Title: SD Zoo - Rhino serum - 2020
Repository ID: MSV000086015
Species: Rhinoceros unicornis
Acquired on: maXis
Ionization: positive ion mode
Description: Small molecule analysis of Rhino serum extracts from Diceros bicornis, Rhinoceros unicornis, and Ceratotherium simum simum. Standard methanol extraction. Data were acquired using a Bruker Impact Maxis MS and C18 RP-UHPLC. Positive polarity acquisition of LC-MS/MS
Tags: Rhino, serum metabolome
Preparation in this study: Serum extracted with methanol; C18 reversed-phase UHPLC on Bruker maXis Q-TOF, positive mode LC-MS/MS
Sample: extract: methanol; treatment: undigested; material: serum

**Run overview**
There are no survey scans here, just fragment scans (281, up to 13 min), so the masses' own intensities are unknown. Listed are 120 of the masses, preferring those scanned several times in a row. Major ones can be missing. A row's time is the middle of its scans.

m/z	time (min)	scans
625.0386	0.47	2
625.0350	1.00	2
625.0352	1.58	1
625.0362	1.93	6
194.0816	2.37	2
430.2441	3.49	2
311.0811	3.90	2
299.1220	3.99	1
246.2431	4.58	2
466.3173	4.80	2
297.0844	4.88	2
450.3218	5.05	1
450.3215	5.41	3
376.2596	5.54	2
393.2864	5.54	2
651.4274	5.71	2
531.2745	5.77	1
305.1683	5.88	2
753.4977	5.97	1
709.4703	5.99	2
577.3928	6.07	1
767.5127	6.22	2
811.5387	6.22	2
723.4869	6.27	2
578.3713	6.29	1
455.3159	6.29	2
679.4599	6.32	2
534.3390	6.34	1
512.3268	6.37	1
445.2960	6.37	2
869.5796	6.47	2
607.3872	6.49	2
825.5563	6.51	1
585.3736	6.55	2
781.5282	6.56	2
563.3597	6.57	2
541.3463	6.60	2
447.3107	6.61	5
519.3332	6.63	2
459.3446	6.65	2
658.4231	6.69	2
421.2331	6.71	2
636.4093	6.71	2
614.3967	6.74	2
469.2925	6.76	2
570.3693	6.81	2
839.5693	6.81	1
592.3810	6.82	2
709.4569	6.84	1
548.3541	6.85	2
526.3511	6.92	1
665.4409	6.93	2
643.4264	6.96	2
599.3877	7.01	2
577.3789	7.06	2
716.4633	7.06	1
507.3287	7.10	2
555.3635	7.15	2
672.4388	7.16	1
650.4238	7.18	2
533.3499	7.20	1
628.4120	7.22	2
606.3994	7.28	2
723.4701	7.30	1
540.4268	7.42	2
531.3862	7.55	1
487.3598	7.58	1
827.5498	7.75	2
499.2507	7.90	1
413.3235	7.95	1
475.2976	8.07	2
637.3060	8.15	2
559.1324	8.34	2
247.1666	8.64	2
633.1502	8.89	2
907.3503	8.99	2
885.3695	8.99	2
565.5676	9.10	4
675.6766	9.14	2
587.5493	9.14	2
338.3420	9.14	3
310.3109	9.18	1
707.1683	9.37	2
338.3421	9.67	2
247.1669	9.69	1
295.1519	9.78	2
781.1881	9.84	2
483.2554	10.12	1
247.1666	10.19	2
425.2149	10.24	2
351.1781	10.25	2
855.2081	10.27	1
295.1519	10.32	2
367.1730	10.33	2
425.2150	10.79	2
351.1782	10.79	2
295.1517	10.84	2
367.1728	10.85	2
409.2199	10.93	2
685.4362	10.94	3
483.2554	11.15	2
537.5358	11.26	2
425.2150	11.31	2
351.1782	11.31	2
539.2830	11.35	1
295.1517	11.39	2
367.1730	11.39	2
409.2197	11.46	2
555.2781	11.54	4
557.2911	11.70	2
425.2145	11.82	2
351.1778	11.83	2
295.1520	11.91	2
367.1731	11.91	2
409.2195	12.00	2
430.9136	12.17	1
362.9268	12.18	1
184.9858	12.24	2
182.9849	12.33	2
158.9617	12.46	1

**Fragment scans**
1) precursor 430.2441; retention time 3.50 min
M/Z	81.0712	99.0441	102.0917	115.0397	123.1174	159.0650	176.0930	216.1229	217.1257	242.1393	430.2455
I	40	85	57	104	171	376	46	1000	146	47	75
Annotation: Fragments: 216.1229 C10H18NO4+, 159.0650 C7H11O4+, 123.1174 C9H15+. Likely COC(=O)CCC(=O)OCCN1C(C)(C)CC(OC(=O)CCC(=O)OC)CC1(C)C (C21H35NO8, [M+H]+). Likely class: Carboxylic acids and derivatives.
Chance of each structure for C21H35NO8 [M+H]+: COC(=O)CCC(=O)OCCN1C(C)(C)CC(OC(=O)CCC(=O)OC)CC1(C)C: 78%; something else: 22%

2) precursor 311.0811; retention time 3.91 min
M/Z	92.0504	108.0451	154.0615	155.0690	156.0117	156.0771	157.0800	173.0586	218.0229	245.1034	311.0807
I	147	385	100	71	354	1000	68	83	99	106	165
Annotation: Assigned ions: 156.0771 C6H10N3O2+, 156.0117 C6H6NO2S+, 108.0451 C6H6NO+, 92.0504 C6H6N+. Likely Sulfadimethoxine, COc1cc(NS(=O)(=O)c2ccc(N)cc2)nc(OC)n1 (C12H14N4O4S, [M+H]+).
Chance of each structure for C12H14N4O4S [M+H]+: Sulfadimethoxine, COc1cc(NS(=O)(=O)c2ccc(N)cc2)nc(OC)n1: 79%; sulphamoprine, COc1cc(OC)nc(NS(=O)(=O)c2ccc(N)cc2)n1: 9%; Sulfadoxine, COc1ncnc(NS(=O)(=O)c2ccc(N)cc2)c1OC: 5%; something else: 7%

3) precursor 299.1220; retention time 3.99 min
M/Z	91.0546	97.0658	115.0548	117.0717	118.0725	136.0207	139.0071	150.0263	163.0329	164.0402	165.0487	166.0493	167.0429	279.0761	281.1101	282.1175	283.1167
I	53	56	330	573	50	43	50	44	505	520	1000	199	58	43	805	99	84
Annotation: Peaks explained: 281.1101 C17H17N2S+, 165.0487 C8H9N2S+. Tentatively Cc1ccc2nc(SCC(C)(O)c3ccccc3)[nH]c2c1 (C17H18N2OS, [M+H]+).
Chance of each structure for C17H18N2OS [M+H]+: Cc1ccc2nc(SCC(C)(O)c3ccccc3)[nH]c2c1: 64%; something else: 36%

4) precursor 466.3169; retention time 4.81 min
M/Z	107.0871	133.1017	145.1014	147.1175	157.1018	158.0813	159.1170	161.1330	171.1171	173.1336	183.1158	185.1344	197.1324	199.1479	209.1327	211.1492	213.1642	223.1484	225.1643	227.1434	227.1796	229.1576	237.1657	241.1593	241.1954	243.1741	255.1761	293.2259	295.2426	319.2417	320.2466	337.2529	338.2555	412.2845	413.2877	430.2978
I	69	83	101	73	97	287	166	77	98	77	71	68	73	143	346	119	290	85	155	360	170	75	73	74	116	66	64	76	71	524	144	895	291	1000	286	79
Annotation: Level 2: glycocholic acid | C26H43NO6 | [M+H]+ | CC(CCC(=O)NCC(=O)O)C1CCC2C3C(O)CC4CC(O)CCC4(C)C3CC(O)C12C

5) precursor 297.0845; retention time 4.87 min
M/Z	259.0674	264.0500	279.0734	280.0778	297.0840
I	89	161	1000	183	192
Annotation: Peaks explained: 279.0734 C14H10F3N2O+, 259.0674 C14H9F2N2O+. Putatively Flunixin (C14H11F3N2O2, [M+H]+): Cc1c(Nc2ncccc2C(=O)O)cccc1C(F)(F)F

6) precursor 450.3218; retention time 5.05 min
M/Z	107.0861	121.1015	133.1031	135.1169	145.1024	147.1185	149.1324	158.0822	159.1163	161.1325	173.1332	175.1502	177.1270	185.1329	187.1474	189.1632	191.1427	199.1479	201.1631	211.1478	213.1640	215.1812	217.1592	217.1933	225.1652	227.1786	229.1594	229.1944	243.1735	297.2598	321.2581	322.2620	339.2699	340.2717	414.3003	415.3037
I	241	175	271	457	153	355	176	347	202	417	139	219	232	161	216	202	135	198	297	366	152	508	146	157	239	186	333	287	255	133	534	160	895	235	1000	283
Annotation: Neutral losses: 2 H2O to 414.3003. Assigned product ions: 414.3003 C26H40NO3+, 339.2699 C24H35O+, 321.2581 C24H33+. Likely Glycoursodeoxycholic acid, CC(CCC(=O)NCC(=O)O)C1CCC2C3C(O)CC4CC(O)CCC4(C)C3CCC12C (C26H43NO5, [M+H]+).
Chance of each structure for C26H43NO5 [M+H]+: Glycoursodeoxycholic acid, CC(CCC(=O)NCC(=O)O)C1CCC2C3C(O)CC4CC(O)CCC4(C)C3CCC12C: 81%; glycodeoxycholic acid, CC(CCC(=O)NCC(=O)O)C1CCC2C3CCC4CC(O)CCC4(C)C3CC(O)C12C: 3%; something else: 16%

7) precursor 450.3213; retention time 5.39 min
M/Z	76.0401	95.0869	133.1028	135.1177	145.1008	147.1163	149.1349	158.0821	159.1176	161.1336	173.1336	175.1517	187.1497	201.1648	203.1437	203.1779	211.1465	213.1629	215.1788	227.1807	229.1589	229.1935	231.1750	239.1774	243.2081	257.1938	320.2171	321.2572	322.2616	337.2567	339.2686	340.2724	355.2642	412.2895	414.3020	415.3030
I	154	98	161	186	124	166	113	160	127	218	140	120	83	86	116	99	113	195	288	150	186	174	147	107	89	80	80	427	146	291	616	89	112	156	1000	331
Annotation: Assigned product ions: 414.3020 C26H40NO3+, 339.2686 C24H35O+, 321.2572 C24H33+, 215.1788 C16H23+. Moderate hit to glycodeoxycholic acid, CC(CCC(=O)NCC(=O)O)C1CCC2C3CCC4CC(O)CCC4(C)C3CC(O)C12C; C26H43NO5 as [M+H]+. The formula is firmer than the structure.

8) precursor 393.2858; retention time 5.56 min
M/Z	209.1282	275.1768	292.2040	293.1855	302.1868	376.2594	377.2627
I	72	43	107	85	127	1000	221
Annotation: Neutral losses: NH3 to 376.2594. Assigned ions: 376.2594 C21H34N3O3+, 293.1855 C16H25N2O3+, 275.1768 C16H23N2O2+, 209.1282 C11H17N2O2+. Tentatively CC(C)(C)C(=O)Nc1cc(NC(=O)C(C)(C)C)cc(NC(=O)C(C)(C)C)c1 (C21H33N3O3, [M+NH4]+).
Chance of each structure for C21H33N3O3 [M+NH4]+: CC(C)(C)C(=O)Nc1cc(NC(=O)C(C)(C)C)cc(NC(=O)C(C)(C)C)c1: 67%; N-[3,5-bis(2-methylbutanoylamino)phenyl]-2-methylbutanamide, CCC(C)C(=O)Nc1cc(NC(=O)C(C)CC)cc(NC(=O)C(C)CC)c1: 5%; something else: 28%

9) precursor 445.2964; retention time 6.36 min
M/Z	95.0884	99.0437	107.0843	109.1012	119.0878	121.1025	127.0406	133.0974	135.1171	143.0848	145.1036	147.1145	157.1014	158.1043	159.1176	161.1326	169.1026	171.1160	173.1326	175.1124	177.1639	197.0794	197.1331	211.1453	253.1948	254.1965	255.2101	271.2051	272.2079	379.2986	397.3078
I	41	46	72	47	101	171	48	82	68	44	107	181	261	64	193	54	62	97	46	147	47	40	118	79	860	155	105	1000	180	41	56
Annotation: Fragment formulas: 271.2051 C19H27O+, 253.1948 C19H25+, 159.1176 C12H15+, 157.1014 C12H13+. C27H41O5+; most likely C27H40O5 as [M+H]+. No structure assigned. Likely class: Steroids and steroid derivatives.

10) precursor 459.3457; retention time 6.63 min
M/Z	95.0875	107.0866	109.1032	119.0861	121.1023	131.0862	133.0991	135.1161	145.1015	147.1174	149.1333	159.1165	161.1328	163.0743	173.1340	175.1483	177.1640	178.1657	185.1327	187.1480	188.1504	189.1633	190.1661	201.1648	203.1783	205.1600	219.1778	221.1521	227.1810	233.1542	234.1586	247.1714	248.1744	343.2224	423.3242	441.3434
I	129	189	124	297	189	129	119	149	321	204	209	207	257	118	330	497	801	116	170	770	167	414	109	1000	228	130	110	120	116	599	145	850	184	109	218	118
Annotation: Assigned ions: 201.1648 C15H21+, 177.1640 C13H21+. C29H47O4+; most likely C29H46O4 as [M+H]+. No structure assigned.

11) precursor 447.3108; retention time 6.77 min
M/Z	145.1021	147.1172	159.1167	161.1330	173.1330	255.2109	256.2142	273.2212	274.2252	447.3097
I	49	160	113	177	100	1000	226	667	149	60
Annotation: C27H43O5+; most likely C27H42O5 as [M+H]+. No structure assigned. Likely class: Steroids and steroid derivatives.

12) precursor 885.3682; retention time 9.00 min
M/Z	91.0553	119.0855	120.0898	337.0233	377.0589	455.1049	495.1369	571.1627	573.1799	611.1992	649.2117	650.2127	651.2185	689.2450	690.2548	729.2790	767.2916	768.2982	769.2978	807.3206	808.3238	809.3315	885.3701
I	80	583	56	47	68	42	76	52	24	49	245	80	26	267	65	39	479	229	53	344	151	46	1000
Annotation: Neutral losses: C6H6 to 807.3206. Assigned product ions: 807.3206 C47H53O8P2+, 729.2790 C41H47O8P2+, 649.2117 C35H39O8P2+, 337.0233 C11H15O8P2+, 119.0855 C9H11+, 91.0553 C7H7+. Tentatively CC(C)(c1ccccc1)c1ccc(OP2(=O)OCC3(CO2)COP(=O)(Oc2ccc(C(C)(C)c4ccccc4)cc2C(C)(C)c2ccccc2)OC3)c(C(C)(C)c2ccccc2)c1 (C53H58O8P2, [M+H]+).
Chance of each structure for C53H58O8P2 [M+H]+: CC(C)(c1ccccc1)c1ccc(OP2(=O)OCC3(CO2)COP(=O)(Oc2ccc(C(C)(C)c4ccccc4)cc2C(C)(C)c2ccccc2)OC3)c(C(C)(C)c2ccccc2)c1: 55%; something else: 45%

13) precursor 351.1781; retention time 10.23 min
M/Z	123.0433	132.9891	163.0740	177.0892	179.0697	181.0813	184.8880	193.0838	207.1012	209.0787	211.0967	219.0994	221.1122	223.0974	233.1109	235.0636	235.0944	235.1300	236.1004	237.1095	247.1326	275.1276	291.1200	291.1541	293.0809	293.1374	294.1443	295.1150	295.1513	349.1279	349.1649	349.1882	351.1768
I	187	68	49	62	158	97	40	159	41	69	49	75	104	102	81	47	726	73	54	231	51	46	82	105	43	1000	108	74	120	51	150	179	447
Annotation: Fragment formulas: 295.1513 C14H24NaO5+, 293.1374 C14H22NaO5+, 237.1095 C11H18NaO4+, 235.0944 C11H16NaO4+, 193.0838 C9H14NaO3+, 179.0697 C10H11O3+. C17H28NaO6+; most likely C17H28O6 as [M+Na]+. No structure assigned.

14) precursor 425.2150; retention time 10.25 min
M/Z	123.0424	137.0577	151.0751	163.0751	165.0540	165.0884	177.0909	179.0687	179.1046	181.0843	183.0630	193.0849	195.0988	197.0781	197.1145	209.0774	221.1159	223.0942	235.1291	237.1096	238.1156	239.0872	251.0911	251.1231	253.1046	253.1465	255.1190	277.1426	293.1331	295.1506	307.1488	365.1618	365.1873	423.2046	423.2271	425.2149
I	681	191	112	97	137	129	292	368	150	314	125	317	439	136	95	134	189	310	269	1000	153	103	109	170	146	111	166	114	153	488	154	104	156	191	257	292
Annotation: Peaks explained: 237.1096 C11H18NaO4+, 195.0988 C9H16NaO3+, 179.0687 C8H12NaO3+. C20H34NaO8+; most likely C20H34O8 as [M+Na]+. No structure assigned.

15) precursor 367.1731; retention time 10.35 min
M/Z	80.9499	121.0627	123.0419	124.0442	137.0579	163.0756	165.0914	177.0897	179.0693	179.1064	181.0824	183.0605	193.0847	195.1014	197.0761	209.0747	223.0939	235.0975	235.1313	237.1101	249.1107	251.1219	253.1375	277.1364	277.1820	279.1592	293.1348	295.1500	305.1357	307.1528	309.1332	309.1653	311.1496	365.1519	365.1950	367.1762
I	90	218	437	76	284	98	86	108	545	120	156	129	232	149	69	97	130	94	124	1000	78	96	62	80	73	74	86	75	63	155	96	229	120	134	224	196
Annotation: Neutral losses: C2H4O2 to 307.1528, C5H8O4 to 235.1313. C17H28NaO7+; most likely C17H28O7 as [M+Na]+. No structure assigned.

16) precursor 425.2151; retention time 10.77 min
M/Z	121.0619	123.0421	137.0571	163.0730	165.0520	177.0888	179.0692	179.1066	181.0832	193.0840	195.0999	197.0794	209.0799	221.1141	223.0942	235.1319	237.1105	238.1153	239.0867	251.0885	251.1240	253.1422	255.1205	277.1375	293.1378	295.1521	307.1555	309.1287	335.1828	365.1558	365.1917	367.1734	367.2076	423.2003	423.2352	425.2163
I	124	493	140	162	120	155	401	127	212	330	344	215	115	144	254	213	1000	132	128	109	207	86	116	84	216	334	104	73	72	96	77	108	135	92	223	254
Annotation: Fragments: 295.1521 C14H24NaO5+, 237.1105 C11H18NaO4+, 223.0942 C10H16NaO4+, 195.0999 C9H16NaO3+, 193.0840 C9H14NaO3+, 179.0692 C8H12NaO3+. C20H34NaO8+; most likely C20H34O8 as [M+Na]+. No structure assigned.

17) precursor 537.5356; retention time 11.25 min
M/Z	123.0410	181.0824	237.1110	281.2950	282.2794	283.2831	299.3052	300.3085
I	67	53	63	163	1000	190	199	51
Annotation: C34H69N2O2+; most likely C34H68N2O2 as [M+H]+. No structure assigned. This scan alone may not settle the call.
Chance of each structure for C34H68N2O2 [M+H]+: N-[2-(hexadecanoylamino)ethyl]hexadecanamide, CCCCCCCCCCCCCCCC(=O)NCCNC(=O)CCCCCCCCCCCCCCC: 25%; 2-hexyl-N-[2-(2-hexyldecanoylamino)ethyl]decanamide, CCCCCCCCC(CCCCCC)C(=O)NCCNC(=O)C(CCCCCC)CCCCCCCC: 4%; something else: 71%

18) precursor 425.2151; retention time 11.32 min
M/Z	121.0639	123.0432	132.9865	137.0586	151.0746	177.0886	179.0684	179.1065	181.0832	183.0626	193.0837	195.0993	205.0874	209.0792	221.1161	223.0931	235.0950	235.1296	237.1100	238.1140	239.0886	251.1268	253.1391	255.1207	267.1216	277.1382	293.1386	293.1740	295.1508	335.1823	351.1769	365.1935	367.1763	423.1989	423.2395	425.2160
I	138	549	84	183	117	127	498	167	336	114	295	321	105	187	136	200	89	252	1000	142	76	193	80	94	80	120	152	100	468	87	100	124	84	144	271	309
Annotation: Fragment formulas: 295.1508 C14H24NaO5+, 237.1100 C11H18NaO4+, 195.0993 C9H16NaO3+, 193.0837 C9H14NaO3+, 181.0832 C8H14NaO3+, 179.0684 C8H12NaO3+. C20H34NaO8+; most likely C20H34O8 as [M+Na]+. No structure assigned.

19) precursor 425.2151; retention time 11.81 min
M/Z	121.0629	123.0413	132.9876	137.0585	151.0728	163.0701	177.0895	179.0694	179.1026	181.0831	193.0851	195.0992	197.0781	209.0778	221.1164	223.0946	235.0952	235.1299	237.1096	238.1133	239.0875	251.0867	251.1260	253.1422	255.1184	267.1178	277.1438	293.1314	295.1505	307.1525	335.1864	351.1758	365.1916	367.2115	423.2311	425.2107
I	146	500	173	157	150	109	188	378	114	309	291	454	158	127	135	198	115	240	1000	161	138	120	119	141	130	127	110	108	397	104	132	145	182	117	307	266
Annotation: Peaks explained: 237.1096 C11H18NaO4+, 195.0992 C9H16NaO3+, 181.0831 C8H14NaO3+. C20H34NaO8+; most likely C20H34O8 as [M+Na]+. No structure assigned.

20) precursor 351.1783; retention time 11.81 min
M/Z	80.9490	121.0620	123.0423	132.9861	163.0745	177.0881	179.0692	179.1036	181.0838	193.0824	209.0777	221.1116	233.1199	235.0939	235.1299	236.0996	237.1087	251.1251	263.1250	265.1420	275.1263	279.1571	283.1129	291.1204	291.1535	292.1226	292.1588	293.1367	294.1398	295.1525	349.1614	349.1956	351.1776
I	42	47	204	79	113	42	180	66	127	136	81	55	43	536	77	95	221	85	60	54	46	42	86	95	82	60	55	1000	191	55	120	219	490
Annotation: Fragment formulas: 293.1367 C14H22NaO5+, 291.1204 C14H20NaO5+, 251.1251 C12H20NaO4+, 235.0939 C11H16NaO4+, 181.0838 C8H14NaO3+, 179.0692 C8H12NaO3+. C17H28NaO6+; most likely C17H28O6 as [M+Na]+. No structure assigned.

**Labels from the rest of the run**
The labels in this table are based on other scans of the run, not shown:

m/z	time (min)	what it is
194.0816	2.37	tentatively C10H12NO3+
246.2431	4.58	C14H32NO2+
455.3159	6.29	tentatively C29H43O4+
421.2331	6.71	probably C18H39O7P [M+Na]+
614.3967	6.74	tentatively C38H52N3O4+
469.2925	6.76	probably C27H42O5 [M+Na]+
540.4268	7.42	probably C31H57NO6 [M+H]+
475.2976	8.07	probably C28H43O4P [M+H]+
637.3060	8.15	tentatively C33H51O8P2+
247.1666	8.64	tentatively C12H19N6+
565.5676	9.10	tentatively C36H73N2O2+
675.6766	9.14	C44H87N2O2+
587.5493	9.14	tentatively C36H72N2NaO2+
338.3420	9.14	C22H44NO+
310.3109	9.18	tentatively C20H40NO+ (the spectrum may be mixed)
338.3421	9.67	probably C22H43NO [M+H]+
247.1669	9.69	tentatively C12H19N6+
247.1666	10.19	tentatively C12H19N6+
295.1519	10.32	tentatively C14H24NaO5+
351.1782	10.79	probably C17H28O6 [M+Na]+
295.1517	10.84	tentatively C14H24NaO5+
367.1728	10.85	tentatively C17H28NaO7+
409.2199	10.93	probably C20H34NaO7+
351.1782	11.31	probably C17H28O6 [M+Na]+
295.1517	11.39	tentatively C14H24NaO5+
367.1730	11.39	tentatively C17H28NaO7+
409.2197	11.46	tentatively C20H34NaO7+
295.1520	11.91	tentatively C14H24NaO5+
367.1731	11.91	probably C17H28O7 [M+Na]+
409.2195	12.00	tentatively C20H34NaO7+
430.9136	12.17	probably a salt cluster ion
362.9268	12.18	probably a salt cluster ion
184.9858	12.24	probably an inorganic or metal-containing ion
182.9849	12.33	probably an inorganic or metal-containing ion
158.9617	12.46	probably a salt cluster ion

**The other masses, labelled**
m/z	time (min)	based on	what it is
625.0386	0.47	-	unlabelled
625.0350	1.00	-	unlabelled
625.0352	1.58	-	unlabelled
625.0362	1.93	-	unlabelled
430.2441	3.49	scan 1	likely COC(=O)CCC(=O)OCCN1C(C)(C)CC(OC(=O)CCC(=O)OC)CC1(C)C, C21H35NO8 [M+H]+, usually a lab contaminant
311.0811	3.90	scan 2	likely Sulfadimethoxine, C12H14N4O4S [M+H]+, often an added standard
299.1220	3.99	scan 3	tentatively Cc1ccc2nc(SCC(C)(O)c3ccccc3)[nH]c2c1, C17H18N2OS [M+H]+
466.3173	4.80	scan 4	putatively glycocholic acid, C26H43NO6 [M+H]+
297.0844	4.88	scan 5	putatively Flunixin, C14H11F3N2O2 [M+H]+
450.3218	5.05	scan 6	likely Glycoursodeoxycholic acid, C26H43NO5 [M+H]+
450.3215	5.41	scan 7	tentatively glycodeoxycholic acid or an isomer, C26H43NO5 [M+H]+
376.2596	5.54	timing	probably [M+H]+ of the molecule that gives 393.2864 (C21H33N3O3), usually a lab contaminant
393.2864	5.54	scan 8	tentatively CC(C)(C)C(=O)Nc1cc(NC(=O)C(C)(C)C)cc(NC(=O)C(C)(C)C)c1, C21H33N3O3 [M+NH4]+, usually a lab contaminant
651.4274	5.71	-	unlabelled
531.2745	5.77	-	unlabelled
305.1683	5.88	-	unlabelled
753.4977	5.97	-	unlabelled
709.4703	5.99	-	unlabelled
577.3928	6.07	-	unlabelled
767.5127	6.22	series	probably a PEG-type polymer or detergent, one of a series with steps of C2H4O
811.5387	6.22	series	probably a PEG-type polymer or detergent, one of a series with steps of C2H4O
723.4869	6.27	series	probably a PEG-type polymer or detergent, one of a series with steps of C2H4O
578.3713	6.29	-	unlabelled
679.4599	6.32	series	probably a PEG-type polymer or detergent, one of a series with steps of C2H4O
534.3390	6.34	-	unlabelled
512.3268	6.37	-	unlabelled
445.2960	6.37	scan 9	probably C27H40O5 [M+H]+
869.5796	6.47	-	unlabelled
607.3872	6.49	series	probably a PEG-type polymer or detergent, one of a series with steps of C2H4O
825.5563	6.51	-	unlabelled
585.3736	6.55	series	probably a PEG-type polymer or detergent, one of a series with steps of C2H4O
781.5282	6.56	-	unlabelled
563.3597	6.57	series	probably a PEG-type polymer or detergent, one of a series with steps of C2H4O
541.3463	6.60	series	probably a PEG-type polymer or detergent, one of a series with steps of C2H4O
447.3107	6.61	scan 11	probably C27H42O5 [M+H]+
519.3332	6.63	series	probably a PEG-type polymer or detergent, one of a series with steps of C2H4O
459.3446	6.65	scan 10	probably C29H46O4 [M+H]+
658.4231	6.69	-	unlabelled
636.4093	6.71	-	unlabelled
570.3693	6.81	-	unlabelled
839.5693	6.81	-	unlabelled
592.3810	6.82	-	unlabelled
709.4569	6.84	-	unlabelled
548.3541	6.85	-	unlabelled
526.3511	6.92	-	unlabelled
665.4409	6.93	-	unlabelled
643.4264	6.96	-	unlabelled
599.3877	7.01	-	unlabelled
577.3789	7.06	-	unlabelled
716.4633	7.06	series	probably a PEG-type polymer or detergent, one of a series with steps of C2H4O
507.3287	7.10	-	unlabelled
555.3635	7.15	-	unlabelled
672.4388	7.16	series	probably a PEG-type polymer or detergent, one of a series with steps of C2H4O
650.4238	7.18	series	probably a PEG-type polymer or detergent, one of a series with steps of C2H4O
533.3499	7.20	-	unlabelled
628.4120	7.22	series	probably a PEG-type polymer or detergent, one of a series with steps of C2H4O
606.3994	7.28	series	probably a PEG-type polymer or detergent, one of a series with steps of C2H4O
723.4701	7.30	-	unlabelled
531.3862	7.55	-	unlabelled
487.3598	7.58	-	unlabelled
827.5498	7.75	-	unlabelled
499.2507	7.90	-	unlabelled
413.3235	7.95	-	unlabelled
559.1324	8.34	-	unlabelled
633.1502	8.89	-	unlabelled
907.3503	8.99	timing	probably [M+Na]+ of the molecule that gives 885.3695 (C53H58O8P2), usually a lab contaminant
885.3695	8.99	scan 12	tentatively CC(C)(c1ccccc1)c1ccc(OP2(=O)OCC3(CO2)COP(=O)(Oc2ccc(C(C)(C)c4ccccc4)cc2C(C)(C)c2ccccc2)OC3)c(C(C)(C)c2ccccc2)c1, C53H58O8P2 [M+H]+, usually a lab contaminant
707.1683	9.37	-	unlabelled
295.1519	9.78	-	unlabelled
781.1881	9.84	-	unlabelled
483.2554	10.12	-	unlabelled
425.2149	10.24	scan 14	probably C20H34O8 [M+Na]+
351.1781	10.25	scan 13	probably C17H28O6 [M+Na]+
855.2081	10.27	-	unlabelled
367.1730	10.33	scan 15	probably C17H28O7 [M+Na]+
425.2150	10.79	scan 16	probably C20H34O8 [M+Na]+
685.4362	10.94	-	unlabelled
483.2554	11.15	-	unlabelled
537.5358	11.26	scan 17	probably C34H68N2O2 [M+H]+
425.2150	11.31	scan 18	probably C20H34O8 [M+Na]+
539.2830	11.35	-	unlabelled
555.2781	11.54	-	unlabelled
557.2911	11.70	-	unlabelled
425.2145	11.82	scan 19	probably C20H34O8 [M+Na]+
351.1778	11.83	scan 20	probably C17H28O6 [M+Na]+

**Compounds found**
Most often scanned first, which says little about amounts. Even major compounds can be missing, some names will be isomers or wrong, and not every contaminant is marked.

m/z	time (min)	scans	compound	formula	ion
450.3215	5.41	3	tentatively glycodeoxycholic acid or an isomer	C26H43NO5	[M+H]+
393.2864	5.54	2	tentatively CC(C)(C)C(=O)Nc1cc(NC(=O)C(C)(C)C)cc(NC(=O)C(C)(C)C)c1, usually a lab contaminant	C21H33N3O3	[M+NH4]+
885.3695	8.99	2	tentatively CC(C)(c1ccccc1)c1ccc(OP2(=O)OCC3(CO2)COP(=O)(Oc2ccc(C(C)(C)c4ccccc4)cc2C(C)(C)c2ccccc2)OC3)c(C(C)(C)c2ccccc2)c1, usually a lab contaminant	C53H58O8P2	[M+H]+
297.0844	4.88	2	putatively Flunixin	C14H11F3N2O2	[M+H]+
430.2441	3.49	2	likely COC(=O)CCC(=O)OCCN1C(C)(C)CC(OC(=O)CCC(=O)OC)CC1(C)C, usually a lab contaminant	C21H35NO8	[M+H]+
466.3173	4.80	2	putatively glycocholic acid	C26H43NO6	[M+H]+
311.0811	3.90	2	likely Sulfadimethoxine, often an added standard	C12H14N4O4S	[M+H]+
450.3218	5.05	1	likely Glycoursodeoxycholic acid	C26H43NO5	[M+H]+
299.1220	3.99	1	tentatively Cc1ccc2nc(SCC(C)(O)c3ccccc3)[nH]c2c1	C17H18N2OS	[M+H]+